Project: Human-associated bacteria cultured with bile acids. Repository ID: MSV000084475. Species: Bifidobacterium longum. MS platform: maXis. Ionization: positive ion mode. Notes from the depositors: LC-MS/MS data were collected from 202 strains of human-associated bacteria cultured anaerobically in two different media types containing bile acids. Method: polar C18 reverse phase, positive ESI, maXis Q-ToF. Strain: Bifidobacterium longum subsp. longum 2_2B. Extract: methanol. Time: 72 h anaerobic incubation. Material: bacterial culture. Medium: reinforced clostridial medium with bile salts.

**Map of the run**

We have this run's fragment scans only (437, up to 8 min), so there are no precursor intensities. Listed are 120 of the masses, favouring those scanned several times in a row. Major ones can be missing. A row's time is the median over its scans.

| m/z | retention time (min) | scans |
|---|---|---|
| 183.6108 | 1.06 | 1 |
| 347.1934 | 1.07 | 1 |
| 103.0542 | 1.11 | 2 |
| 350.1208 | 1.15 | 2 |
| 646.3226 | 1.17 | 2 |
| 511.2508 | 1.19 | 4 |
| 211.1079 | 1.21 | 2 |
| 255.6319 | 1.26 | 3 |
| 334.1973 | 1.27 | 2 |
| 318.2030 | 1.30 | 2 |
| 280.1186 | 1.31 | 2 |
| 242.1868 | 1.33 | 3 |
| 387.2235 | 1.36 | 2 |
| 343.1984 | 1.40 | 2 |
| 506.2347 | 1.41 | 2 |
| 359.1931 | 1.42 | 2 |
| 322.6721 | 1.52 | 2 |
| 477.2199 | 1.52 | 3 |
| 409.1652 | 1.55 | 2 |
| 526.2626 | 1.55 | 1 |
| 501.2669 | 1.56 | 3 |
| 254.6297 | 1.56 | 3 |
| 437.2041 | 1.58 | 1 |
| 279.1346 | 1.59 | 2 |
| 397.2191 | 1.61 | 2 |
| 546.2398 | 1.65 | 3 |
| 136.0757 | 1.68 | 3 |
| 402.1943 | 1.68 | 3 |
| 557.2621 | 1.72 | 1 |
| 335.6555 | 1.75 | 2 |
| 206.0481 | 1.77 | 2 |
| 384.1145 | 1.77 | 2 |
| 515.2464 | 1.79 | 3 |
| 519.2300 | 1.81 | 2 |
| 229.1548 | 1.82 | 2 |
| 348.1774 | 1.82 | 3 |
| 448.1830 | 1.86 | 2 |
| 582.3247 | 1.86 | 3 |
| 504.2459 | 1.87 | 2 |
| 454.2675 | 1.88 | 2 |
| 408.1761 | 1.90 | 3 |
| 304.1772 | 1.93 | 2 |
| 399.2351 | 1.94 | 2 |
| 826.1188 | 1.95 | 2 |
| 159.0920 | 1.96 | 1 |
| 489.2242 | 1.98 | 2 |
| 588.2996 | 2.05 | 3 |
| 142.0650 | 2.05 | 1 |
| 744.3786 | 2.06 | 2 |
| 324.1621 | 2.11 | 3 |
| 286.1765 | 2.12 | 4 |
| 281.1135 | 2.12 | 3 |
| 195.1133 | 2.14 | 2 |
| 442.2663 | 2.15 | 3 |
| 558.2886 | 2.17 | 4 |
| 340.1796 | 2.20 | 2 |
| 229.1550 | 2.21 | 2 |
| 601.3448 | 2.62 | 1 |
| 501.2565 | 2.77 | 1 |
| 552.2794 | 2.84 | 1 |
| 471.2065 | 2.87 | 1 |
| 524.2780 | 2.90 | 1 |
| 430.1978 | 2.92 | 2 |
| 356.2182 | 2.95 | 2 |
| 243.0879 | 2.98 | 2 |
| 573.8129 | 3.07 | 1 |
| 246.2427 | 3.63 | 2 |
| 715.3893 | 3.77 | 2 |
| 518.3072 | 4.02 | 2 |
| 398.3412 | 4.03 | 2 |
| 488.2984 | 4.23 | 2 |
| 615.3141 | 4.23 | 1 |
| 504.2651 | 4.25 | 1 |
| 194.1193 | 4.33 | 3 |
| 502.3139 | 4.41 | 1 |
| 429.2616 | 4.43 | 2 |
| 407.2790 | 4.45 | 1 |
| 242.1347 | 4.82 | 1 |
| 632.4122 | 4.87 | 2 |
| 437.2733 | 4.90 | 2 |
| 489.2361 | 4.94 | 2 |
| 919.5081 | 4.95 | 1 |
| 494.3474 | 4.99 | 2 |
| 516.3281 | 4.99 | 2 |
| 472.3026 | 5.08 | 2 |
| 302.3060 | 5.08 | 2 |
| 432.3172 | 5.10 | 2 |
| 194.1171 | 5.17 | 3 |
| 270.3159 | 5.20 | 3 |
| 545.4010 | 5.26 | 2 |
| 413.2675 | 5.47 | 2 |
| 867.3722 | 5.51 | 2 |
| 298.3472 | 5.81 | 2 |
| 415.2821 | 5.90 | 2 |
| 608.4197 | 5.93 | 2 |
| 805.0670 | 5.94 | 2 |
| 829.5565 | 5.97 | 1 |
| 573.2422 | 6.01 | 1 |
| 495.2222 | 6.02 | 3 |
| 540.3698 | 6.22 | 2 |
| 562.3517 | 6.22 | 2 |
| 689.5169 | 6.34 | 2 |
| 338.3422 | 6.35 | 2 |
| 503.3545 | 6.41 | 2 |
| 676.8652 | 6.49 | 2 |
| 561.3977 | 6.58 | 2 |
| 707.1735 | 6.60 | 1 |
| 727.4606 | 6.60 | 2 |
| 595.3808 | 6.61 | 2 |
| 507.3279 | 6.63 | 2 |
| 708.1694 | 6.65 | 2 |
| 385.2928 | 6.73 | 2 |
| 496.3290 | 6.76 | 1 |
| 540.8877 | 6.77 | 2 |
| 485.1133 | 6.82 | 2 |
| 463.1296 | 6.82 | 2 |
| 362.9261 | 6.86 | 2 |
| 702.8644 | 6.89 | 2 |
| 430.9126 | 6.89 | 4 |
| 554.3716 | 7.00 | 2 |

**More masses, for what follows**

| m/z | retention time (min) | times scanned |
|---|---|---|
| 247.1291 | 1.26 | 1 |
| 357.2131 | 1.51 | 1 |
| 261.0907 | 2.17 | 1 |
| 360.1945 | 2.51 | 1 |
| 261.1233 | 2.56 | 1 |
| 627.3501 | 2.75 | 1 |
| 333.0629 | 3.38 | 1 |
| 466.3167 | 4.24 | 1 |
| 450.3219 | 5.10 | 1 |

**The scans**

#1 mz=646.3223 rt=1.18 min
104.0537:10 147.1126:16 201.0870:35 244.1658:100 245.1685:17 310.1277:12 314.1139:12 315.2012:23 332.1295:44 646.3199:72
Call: Tentatively CSCCC(NC(=O)C(C)NC(=O)C(N)CCC(=O)O)C(=O)NC(C)C(=O)N1CCCC1C(=O)NC(CCCCN)C(=O)O or a related isomer (C27H47N7O9S, [M+H]+). Confidence 0.69.
Peaks: 104.0537: C4H10NS+; 147.1126: C6H15N2O2+; 201.0870: C8H13N2O4+; 244.1658: C11H22N3O3+; 646.3199: C27H48N7O9S+ (precursor)

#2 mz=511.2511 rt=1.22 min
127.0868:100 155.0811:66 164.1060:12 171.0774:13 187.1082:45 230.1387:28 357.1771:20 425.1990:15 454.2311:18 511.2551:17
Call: Tentatively CC(NC(=O)C1CCCN1C(=O)CNC(=O)C1CC(O)CN1C(=O)C1CCCN1C(=O)CN)C(=O)O or a related isomer (C22H34N6O8, [M+H]+). Confidence 0.69.
Peaks: 127.0868: C6H11N2O+; 155.0811: C7H11N2O2+; 171.0774: C7H11N2O3+; 187.1082: C8H15N2O3+; 357.1771: C15H25N4O6+ loss of C7H10N2O2; 454.2311: C20H32N5O7+ loss of C2H3NO; 511.2551: C22H35N6O8+ (precursor)

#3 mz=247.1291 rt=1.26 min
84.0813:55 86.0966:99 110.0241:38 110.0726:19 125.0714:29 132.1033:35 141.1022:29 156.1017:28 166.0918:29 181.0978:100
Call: [M+H]+ of C10H18N2O5; probably aspartylleucine, CC(C)CC(NC(=O)C(N)CC(=O)O)C(=O)O or a near isomer. Confidence 0.73. Likely class: Carboxylic acids and derivatives.
Peaks: 84.0813: C5H10N+ loss of C5H9NO5; 86.0966: C5H12N+ loss of C5H7NO5; 110.0241: C5H4NO2+; 125.0714: C6H9N2O+ loss of C4H10O4; 141.1022: C7H13N2O+ loss of C3H6O4; 156.1017: C8H14NO2+ loss of C2H5NO3; 181.0978: C9H13N2O2+
Chance of each structure for C10H18N2O5 [M+H]+: aspartylleucine, CC(C)CC(NC(=O)C(N)CC(=O)O)C(=O)O: 0.34; Asp-Ile, CCC(C)C(NC(=O)C(N)CC(=O)O)C(=O)O: 0.04; something else: 0.62

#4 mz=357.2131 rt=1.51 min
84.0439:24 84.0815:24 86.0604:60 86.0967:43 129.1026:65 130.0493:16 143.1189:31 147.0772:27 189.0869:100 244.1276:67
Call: Tentatively Ile-Pro-Gln, CCC(C)C(N)C(=O)N1CCCC1C(=O)NC(CCC(N)=O)C(=O)O or a related isomer (C16H28N4O5, [M+H]+). A better scan would help confirm this. Confidence 0.52.
Peaks: 84.0439: C4H6NO+; 84.0815: C5H10N+; 86.0604: C4H8NO+; 86.0967: C5H12N+; 129.1026: C6H13N2O+; 130.0493: C5H8NO3+; 147.0772: C5H11N2O3+; 189.0869: C7H13N2O4+ loss of C9H16N2O
Chance of each structure for C16H28N4O5 [M+H]+: Ile-Pro-Gln, CCC(C)C(N)C(=O)N1CCCC1C(=O)NC(CCC(N)=O)C(=O)O: 0.31; Leu-Pro-Gln, CC(C)CC(N)C(=O)N1CCCC1C(=O)NC(CCC(N)=O)C(=O)O: 0.16; something else: 0.53

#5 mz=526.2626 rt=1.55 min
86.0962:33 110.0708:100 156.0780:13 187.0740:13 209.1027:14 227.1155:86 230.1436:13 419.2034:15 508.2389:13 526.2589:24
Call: Tentatively CC(C)CC(NC(=O)CNC(=O)C(N)CCC(=O)O)C(=O)NC(Cc1cnc[nH]1)C(=O)NC(C)C(=O)O or a related isomer (C22H35N7O8, [M+H]+). Confidence 0.51. Likely class: Polypeptides.
Peaks: 86.0962: C5H12N+; 110.0708: C5H8N3+; 187.0740: C10H9N3O+•; 419.2034: C19H27N6O5+ loss of C3H9NO3; 526.2589: C22H36N7O8+ (precursor)
Chance of each structure for C22H35N7O8 [M+H]+: CC(C)CC(NC(=O)CNC(=O)C(N)CCC(=O)O)C(=O)NC(Cc1cnc[nH]1)C(=O)NC(C)C(=O)O: 0.13; something else: 0.87

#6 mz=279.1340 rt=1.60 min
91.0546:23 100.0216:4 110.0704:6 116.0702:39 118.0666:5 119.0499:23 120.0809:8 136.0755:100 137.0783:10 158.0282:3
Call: C14H18N2O4, [M+H]+: tyrosyl-proline or an isomer (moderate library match). NC(Cc1ccc(O)cc1)C(=O)N1CCCC1C(=O)O.
Peaks: 91.0546: C7H7+ loss of C7H12N2O4; 116.0702: C5H10NO2+ loss of C9H9NO2; 119.0499: C8H7O+ loss of C6H12N2O3; 120.0809: C8H10N+ loss of C6H9NO4; 136.0755: C8H10NO+ loss of C6H9NO3

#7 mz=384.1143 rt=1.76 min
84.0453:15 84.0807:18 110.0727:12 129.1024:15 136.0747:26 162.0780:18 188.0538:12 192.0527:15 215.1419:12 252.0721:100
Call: Likely S-N6-succinyladenosine, O=C(O)CC(Nc1ncnc2c1ncn2C1OC(CO)C(O)C1O)C(=O)O (C14H17N5O8, [M+H]+). Confidence 0.87.
Peaks: 84.0453: C4H6NO+; 84.0807: C5H10N+; 129.1024: C6H13N2O+; 162.0780: C7H8N5+; 188.0538: C5H8N4O4+•; 192.0527: C9H8N2O3+•; 252.0721: C9H10N5O4+ (*n1cnc2c(NC(CC(=O)O)C(=O)O)ncnc21)
Chance of each structure for C14H17N5O8 [M+H]+: S-N6-succinyladenosine, O=C(O)CC(Nc1ncnc2c1ncn2C1OC(CO)C(O)C1O)C(=O)O: 0.87; something else: 0.13

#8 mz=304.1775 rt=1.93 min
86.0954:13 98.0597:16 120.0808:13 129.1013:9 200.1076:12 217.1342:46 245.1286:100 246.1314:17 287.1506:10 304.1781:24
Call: [M+H]+ of C15H21N5O2; probably N=C(N)NCCCC1NC(=O)C(Cc2ccccc2)NC1=O or a near isomer. Confidence 0.73.
Peaks: 98.0597: C5H8NO+; 120.0808: C8H10N+ loss of C7H12N4O2; 129.1013: C6H13N2O+ loss of C9H9N3O; 200.1076: C13H14NO+ loss of C2H8N4O; 217.1342: C13H17N2O+ loss of C2H5N3O; 245.1286: C14H17N2O2+ loss of CH5N3; 287.1506: C15H19N4O2+ loss of NH3; 304.1781: C15H22N5O2+ (precursor)

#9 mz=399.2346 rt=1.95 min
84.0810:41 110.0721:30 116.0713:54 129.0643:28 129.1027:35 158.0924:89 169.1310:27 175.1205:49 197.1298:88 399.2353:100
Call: [M+H]+ of C17H30N6O5; probably Pyroglutamylisoleucylarginine, CCC(C)C(NC(=O)C1CCC(=O)N1)C(=O)NC(CCCN=C(N)N)C(=O)O or a near isomer. Confidence 0.79.
Peaks: 84.0810: C5H10N+; 110.0721: C5H8N3+; 116.0713: C5H10NO2+; 129.1027: C6H13N2O+; 158.0924: C6H12N3O2+; 399.2353: C17H31N6O5+ (precursor)

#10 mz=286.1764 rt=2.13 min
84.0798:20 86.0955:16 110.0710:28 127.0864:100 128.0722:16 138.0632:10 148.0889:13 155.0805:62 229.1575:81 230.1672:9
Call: Likely formula C13H23N3O4 ([M+H]+, ion C13H24N3O4+). Confidence 0.93.
Peaks: 84.0798: C5H10N+; 86.0955: C5H12N+; 110.0710: C5H8N3+ loss of C8H16O4; 127.0864: C6H11N2O+ loss of C7H13NO3; 148.0889: C10H12O+•; 155.0805: C7H11N2O2+ loss of C6H13NO2
Chance of each structure for C13H23N3O4 [M+H]+: Gly-Pro-Ile, CCC(C)C(NC(=O)C1CCCN1C(=O)CN)C(=O)O: 0.14; Gly-Pro-Leu, CC(C)CC(NC(=O)C1CCCN1C(=O)CN)C(=O)O: 0.13; something else: 0.73

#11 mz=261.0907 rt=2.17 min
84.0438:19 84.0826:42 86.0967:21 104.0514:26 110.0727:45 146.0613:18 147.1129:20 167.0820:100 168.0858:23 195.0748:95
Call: Tentatively PyroGlu-Met, CSCCC(NC(=O)C1CCC(=O)N1)C(=O)O or a related isomer (C10H16N2O4S, [M+H]+). A better scan would help confirm this. Confidence 0.54.
Peaks: 84.0438: C4H6NO+ loss of C6H11NO3S; 86.0967: C5H12N+ loss of C5H5NO4S; 147.1129: C6H15N2O2+ loss of C4H2O2S; 167.0820: C8H11N2O2+ loss of C2H6O2S
Chance of each structure for C10H16N2O4S [M+H]+: PyroGlu-Met, CSCCC(NC(=O)C1CCC(=O)N1)C(=O)O: 0.11; something else: 0.89

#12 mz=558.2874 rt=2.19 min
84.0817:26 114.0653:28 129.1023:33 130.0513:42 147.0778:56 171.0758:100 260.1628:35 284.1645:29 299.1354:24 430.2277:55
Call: Likely formula C23H39N7O9 ([M+H]+, ion C23H40N7O9+). A better scan would help confirm this. Confidence 0.91.
Peaks: 84.0817: C5H10N+; 114.0653: C4H8N3O+; 129.1023: C6H13N2O+; 171.0758: C7H11N2O3+; 260.1628: C12H18N7+; 284.1645: C18H22NO2+; 299.1354: C12H19N4O5+

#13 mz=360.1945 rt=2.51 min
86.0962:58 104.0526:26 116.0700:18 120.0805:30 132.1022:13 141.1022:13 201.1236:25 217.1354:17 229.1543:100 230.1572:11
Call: Tentatively Met-Pro-Ile, CCC(C)C(NC(=O)C1CCCN1C(=O)C(N)CCSC)C(=O)O or a related isomer (C16H29N3O4S, [M+H]+). Confidence 0.50.
Peaks: 86.0962: C5H12N+; 104.0526: C4H10NS+; 116.0700: C5H10NO2+; 120.0805: C8H10N+; 132.1022: C6H14NO2+; 141.1022: C7H13N2O+; 201.1236: C9H17N2O3+ loss of C7H13NOS; 229.1543: C11H21N2O3+ loss of C5H9NOS
Chance of each structure for C16H29N3O4S [M+H]+: Met-Pro-Ile, CCC(C)C(NC(=O)C1CCCN1C(=O)C(N)CCSC)C(=O)O: 0.11; Met-Pro-Leu, CSCCC(N)C(=O)N1CCCC1C(=O)NC(CC(C)C)C(=O)O: 0.05; something else: 0.84

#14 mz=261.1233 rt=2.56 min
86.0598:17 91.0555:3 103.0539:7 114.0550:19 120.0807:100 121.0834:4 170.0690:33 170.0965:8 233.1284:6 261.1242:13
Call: Tentative: cyclo(Phe-4-Hyp) (C14H16N2O3, [M+H]+), O=C1NC(Cc2ccccc2)C(=O)N2CC(O)CC12, or a close isomer.
Peaks: 103.0539: C8H7+ loss of C6H10N2O3; 114.0550: C5H8NO2+ loss of C9H9NO; 120.0807: C8H10N+ loss of C6H7NO3; 170.0690: C7H10N2O3+•; 233.1284: C13H17N2O2+ loss of CO; 261.1242: C14H17N2O3+ (precursor)

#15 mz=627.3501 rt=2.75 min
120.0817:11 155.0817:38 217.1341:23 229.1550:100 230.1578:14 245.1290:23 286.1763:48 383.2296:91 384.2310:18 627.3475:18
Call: [M+H]+ of C32H46N6O7; probably Isoleucine, L-prolyl-phenylalanyl-prolylglycyl-prolyl-, CCC(C)C(NC(=O)C1CCCN1C(=O)CNC(=O)C1CCCN1C(=O)C(Cc1ccccc1)NC(=O)C1CCCN1)C(=O)O or a near isomer. Confidence 0.71.
Peaks: 120.0817: C8H10N+; 155.0817: C7H11N2O2+; 217.1341: C13H17N2O+; 229.1550: C11H21N2O3+; 245.1290: C14H17N2O2+; 286.1763: C13H24N3O4+; 383.2296: C18H31N4O5+; 627.3475: C32H47N6O7+ (precursor)

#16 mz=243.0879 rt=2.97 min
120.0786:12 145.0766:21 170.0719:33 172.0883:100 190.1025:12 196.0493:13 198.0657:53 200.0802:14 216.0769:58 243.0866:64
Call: Likely lumichrome, Cc1cc2nc3[nH]c(=O)[nH]c(=O)c3nc2cc1C (C12H10N4O2, [M+H]+). Confidence 0.84.
Peaks: 145.0766: C9H9N2+ loss of C3H2N2O2; 170.0719: C10H8N3+ loss of C2H3NO2; 198.0657: C11H8N3O+ loss of CH3NO; 216.0769: C11H10N3O2+ loss of HCN; 243.0866: C12H11N4O2+ (precursor)
Chance of each structure for C12H10N4O2 [M+H]+: lumichrome, Cc1cc2nc3[nH]c(=O)[nH]c(=O)c3nc2cc1C: 0.84; something else: 0.16

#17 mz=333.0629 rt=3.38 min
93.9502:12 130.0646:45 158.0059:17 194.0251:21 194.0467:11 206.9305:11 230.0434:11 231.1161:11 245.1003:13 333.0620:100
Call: [M+Na]+ of C12H14N4O4S; best candidate, uncertain: Sulfadimethoxine, COc1cc(NS(=O)(=O)c2ccc(N)cc2)nc(OC)n1. Another ion of the same compound would help confirm this. Confidence 0.51.
Peaks: 130.0646: C9H8N+; 194.0251: C7H9NNaO2S+ loss of C5H5N3O2; 245.1003: C10H14N4NaO2+ loss of C2O2S; 333.0620: C12H14N4NaO4S+ (precursor)

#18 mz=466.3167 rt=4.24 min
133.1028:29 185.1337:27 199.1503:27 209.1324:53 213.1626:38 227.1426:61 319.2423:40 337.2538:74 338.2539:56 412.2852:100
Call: C26H43NO6, [M+H]+: glycocholic acid or an isomer (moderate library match). CC(CCC(O)=NCC(=O)O)C1CCC2C3C(O)CC4CC(O)CCC4(C)C3CC(O)C12C Could also be glycohyocholic acid (CC(CCC(=O)NCC(=O)O)C1CCC2C3C(O)C(O)C4CC(O)CCC4(C)C3CCC12C).
Peaks: 209.1324: C16H17+; 213.1626: C16H21+; 227.1426: C16H19O+; 319.2423: C24H31+; 337.2538: C24H33O+; 412.2852: C26H38NO3+ loss of 3 H2O

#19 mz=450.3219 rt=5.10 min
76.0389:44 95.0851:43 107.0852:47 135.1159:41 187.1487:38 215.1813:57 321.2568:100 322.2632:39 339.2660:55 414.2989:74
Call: [M+H]+ of C26H43NO5: glycodeoxycholic acid, CC(CCC(=O)NCC(=O)O)C1CCC2C3CCC4CC(O)CCC4(C)C3CC(O)C12C, or an isomer much like it.

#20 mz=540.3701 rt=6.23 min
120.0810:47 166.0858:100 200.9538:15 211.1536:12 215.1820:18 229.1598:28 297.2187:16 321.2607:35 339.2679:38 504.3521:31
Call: [M+H]+ of C33H49NO5; probably Phenylalanine conjugated chenodeoxycholic acid, CC(CCC(=O)NC(Cc1ccccc1)C(=O)O)C1CCC2C3C(O)CC4CC(O)CCC4(C)C3CCC12C or a near isomer. Confidence 0.89.
Peaks: 120.0810: C8H10N+; 166.0858: C9H12NO2+; 229.1598: C16H21O+; 339.2679: C24H35O+

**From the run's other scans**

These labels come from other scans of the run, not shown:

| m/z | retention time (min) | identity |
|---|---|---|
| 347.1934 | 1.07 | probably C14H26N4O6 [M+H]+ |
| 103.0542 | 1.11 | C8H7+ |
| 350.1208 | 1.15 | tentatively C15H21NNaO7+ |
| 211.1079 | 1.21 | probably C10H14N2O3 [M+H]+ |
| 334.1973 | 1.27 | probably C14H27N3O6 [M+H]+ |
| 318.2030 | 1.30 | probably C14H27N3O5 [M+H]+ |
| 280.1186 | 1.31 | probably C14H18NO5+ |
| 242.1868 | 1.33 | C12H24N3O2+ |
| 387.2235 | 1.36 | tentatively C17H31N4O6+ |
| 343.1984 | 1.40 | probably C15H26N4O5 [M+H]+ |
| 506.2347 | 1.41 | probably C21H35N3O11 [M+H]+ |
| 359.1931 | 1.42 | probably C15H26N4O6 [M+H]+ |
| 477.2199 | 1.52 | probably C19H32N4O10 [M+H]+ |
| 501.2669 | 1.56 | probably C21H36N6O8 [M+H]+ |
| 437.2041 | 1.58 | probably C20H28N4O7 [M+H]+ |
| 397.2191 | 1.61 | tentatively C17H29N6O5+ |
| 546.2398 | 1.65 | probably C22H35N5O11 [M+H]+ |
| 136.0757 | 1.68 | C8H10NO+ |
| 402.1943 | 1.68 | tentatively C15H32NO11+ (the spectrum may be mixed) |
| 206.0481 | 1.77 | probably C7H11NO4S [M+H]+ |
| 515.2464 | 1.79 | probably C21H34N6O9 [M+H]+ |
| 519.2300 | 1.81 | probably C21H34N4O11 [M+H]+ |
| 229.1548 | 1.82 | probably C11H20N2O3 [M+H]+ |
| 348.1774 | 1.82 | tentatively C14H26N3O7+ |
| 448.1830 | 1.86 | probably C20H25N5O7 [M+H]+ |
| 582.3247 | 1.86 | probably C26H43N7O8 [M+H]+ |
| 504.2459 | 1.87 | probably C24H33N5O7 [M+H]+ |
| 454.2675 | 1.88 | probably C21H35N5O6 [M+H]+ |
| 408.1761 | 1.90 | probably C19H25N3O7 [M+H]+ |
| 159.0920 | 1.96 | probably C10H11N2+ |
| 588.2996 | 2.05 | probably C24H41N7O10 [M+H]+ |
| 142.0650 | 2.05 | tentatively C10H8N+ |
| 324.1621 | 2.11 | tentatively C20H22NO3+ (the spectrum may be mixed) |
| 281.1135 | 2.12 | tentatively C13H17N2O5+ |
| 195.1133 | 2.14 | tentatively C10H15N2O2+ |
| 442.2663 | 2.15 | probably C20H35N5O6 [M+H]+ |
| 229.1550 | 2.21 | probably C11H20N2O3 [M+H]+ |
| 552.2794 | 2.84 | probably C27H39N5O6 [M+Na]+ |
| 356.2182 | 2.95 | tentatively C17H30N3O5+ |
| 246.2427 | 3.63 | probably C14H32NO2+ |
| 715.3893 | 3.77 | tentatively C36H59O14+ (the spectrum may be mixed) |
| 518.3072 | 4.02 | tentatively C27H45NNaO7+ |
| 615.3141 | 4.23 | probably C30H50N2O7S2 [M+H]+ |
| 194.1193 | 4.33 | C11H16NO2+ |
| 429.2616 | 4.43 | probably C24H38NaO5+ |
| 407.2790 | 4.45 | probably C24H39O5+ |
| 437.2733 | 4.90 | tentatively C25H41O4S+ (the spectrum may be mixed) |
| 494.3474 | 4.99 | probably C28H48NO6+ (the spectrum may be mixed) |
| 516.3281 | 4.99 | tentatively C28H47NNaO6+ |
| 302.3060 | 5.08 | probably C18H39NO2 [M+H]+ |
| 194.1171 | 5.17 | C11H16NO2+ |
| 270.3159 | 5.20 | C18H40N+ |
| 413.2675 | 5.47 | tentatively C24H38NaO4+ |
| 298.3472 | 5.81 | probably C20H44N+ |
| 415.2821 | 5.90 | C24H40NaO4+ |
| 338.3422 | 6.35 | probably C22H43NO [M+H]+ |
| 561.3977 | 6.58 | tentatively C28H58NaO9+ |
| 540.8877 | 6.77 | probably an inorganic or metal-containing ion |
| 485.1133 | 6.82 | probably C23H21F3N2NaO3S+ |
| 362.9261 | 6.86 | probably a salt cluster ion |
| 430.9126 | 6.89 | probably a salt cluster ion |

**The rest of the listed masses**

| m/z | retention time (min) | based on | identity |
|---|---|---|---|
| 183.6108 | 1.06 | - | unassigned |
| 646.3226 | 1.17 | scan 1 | tentatively CSCCC(NC(=O)C(C)NC(=O)C(N)CCC(=O)O)C(=O)NC(C)C(=O)N1CCCC1C(=O)NC(CCCCN)C(=O)O or an isomer, C27H47N7O9S [M+H]+ |
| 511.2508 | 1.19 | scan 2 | tentatively CC(NC(=O)C1CCCN1C(=O)CNC(=O)C1CC(O)CN1C(=O)C1CCCN1C(=O)CN)C(=O)O or an isomer, C22H34N6O8 [M+H]+ |
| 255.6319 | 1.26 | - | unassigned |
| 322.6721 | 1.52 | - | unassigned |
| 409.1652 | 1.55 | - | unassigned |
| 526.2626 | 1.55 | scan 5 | tentatively CC(C)CC(NC(=O)CNC(=O)C(N)CCC(=O)O)C(=O)NC(Cc1cnc[nH]1)C(=O)NC(C)C(=O)O or an isomer, C22H35N7O8 [M+H]+ |
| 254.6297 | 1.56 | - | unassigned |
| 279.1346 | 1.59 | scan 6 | tentatively tyrosyl-proline or an isomer, C14H18N2O4 [M+H]+ |
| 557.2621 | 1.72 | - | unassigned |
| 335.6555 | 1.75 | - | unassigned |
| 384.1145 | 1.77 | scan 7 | likely S-N6-succinyladenosine, C14H17N5O8 [M+H]+ |
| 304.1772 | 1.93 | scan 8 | likely N=C(N)NCCCC1NC(=O)C(Cc2ccccc2)NC1=O or an isomer, C15H21N5O2 [M+H]+ |
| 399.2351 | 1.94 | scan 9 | likely Pyroglutamylisoleucylarginine or an isomer, C17H30N6O5 [M+H]+ |
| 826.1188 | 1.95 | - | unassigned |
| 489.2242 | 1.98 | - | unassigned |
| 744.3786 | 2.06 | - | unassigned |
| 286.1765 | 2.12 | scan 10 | probably C13H23N3O4 [M+H]+ |
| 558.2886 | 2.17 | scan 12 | probably C23H39N7O9 [M+H]+ |
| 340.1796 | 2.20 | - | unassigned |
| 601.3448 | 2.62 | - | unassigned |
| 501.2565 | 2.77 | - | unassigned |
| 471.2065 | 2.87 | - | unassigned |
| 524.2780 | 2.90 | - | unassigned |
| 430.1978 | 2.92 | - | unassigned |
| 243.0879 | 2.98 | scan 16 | likely lumichrome, C12H10N4O2 [M+H]+ |
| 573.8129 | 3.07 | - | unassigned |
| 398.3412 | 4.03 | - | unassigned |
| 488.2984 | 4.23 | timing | probably [M+Na]+ of the molecule that gives 466.3167 (tentatively glycocholic acid or an isomer) |
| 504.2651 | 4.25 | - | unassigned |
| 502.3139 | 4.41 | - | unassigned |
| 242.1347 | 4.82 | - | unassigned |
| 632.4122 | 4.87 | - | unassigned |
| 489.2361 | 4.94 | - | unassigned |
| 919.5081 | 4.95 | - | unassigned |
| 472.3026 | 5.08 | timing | probably [M+Na]+ of the molecule that gives 450.3219 (likely glycodeoxycholic acid or an isomer) |
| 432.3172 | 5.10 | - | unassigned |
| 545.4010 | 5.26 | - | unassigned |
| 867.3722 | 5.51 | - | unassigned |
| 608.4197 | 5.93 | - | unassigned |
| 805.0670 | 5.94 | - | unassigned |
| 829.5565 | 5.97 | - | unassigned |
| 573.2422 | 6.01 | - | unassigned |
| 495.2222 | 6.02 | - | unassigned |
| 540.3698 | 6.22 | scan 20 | likely Phenylalanine conjugated chenodeoxycholic acid or an isomer, C33H49NO5 [M+H]+ |
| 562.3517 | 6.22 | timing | probably [M+Na]+ of the molecule that gives 540.3698 (C33H49NO5) |
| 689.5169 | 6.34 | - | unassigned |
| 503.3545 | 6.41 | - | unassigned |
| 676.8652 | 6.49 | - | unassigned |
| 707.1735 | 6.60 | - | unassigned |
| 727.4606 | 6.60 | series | probably a PEG-type polymer or detergent, one of a series 44.026 Da apart in neutral mass |
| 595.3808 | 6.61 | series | probably a PEG-type polymer or detergent, one of a series 44.026 Da apart in neutral mass |
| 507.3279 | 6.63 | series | probably a PEG-type polymer or detergent, one of a series 44.026 Da apart in neutral mass |
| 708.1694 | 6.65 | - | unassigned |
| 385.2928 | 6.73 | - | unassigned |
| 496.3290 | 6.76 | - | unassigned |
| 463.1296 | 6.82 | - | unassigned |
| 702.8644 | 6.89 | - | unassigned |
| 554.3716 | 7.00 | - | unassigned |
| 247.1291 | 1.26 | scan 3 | likely aspartylleucine or an isomer, C10H18N2O5 [M+H]+ |
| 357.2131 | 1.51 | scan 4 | tentatively Ile-Pro-Gln or an isomer, C16H28N4O5 [M+H]+ |
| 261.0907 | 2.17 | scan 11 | tentatively PyroGlu-Met or an isomer, C10H16N2O4S [M+H]+ |
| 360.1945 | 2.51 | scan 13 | tentatively Met-Pro-Ile or an isomer, C16H29N3O4S [M+H]+ |
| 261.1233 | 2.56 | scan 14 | tentatively cyclo(Phe-4-Hyp) or an isomer, C14H16N2O3 [M+H]+ |
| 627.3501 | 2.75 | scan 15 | likely Isoleucine, L-prolyl-phenylalanyl-prolylglycyl-prolyl- or an isomer, C32H46N6O7 [M+H]+ |
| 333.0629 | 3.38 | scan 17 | tentatively Sulfadimethoxine, C12H14N4O4S [M+Na]+, often an added standard |
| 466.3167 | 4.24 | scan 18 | tentatively glycocholic acid or an isomer, C26H43NO6 [M+H]+ |
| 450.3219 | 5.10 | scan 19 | likely glycodeoxycholic acid or an isomer, C26H43NO5 [M+H]+ |

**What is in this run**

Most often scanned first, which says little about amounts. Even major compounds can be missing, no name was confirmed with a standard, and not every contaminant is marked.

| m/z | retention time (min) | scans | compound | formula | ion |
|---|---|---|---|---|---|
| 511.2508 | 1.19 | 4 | tentatively CC(NC(=O)C1CCCN1C(=O)CNC(=O)C1CC(O)CN1C(=O)C1CCCN1C(=O)CN)C(=O)O or an isomer | C22H34N6O8 | [M+H]+ |
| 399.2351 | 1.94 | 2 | likely Pyroglutamylisoleucylarginine or an isomer | C17H30N6O5 | [M+H]+ |
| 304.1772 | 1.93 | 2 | likely N=C(N)NCCCC1NC(=O)C(Cc2ccccc2)NC1=O or an isomer | C15H21N5O2 | [M+H]+ |
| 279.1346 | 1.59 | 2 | tentatively tyrosyl-proline or an isomer | C14H18N2O4 | [M+H]+ |
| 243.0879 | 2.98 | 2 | likely lumichrome | C12H10N4O2 | [M+H]+ |
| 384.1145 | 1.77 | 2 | likely S-N6-succinyladenosine | C14H17N5O8 | [M+H]+ |
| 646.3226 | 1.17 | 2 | tentatively CSCCC(NC(=O)C(C)NC(=O)C(N)CCC(=O)O)C(=O)NC(C)C(=O)N1CCCC1C(=O)NC(CCCCN)C(=O)O or an isomer | C27H47N7O9S | [M+H]+ |
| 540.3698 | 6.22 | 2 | likely Phenylalanine conjugated chenodeoxycholic acid or an isomer | C33H49NO5 | [M+H]+ |
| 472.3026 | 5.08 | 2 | likely glycodeoxycholic acid or an isomer | C26H43NO5 | probably [M+Na]+ |
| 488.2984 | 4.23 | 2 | tentatively glycocholic acid or an isomer | C26H43NO6 | probably [M+Na]+ |
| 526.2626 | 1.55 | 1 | tentatively CC(C)CC(NC(=O)CNC(=O)C(N)CCC(=O)O)C(=O)NC(Cc1cnc[nH]1)C(=O)NC(C)C(=O)O or an isomer | C22H35N7O8 | [M+H]+ |
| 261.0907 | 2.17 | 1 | tentatively PyroGlu-Met or an isomer | C10H16N2O4S | [M+H]+ |
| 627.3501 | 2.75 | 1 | likely Isoleucine, L-prolyl-phenylalanyl-prolylglycyl-prolyl- or an isomer | C32H46N6O7 | [M+H]+ |
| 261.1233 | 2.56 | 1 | tentatively cyclo(Phe-4-Hyp) or an isomer | C14H16N2O3 | [M+H]+ |
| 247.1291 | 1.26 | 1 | likely aspartylleucine or an isomer | C10H18N2O5 | [M+H]+ |
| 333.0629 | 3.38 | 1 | tentatively Sulfadimethoxine, often an added standard | C12H14N4O4S | [M+Na]+ |
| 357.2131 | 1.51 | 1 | tentatively Ile-Pro-Gln or an isomer | C16H28N4O5 | [M+H]+ |
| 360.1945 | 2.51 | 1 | tentatively Met-Pro-Ile or an isomer | C16H29N3O4S | [M+H]+ |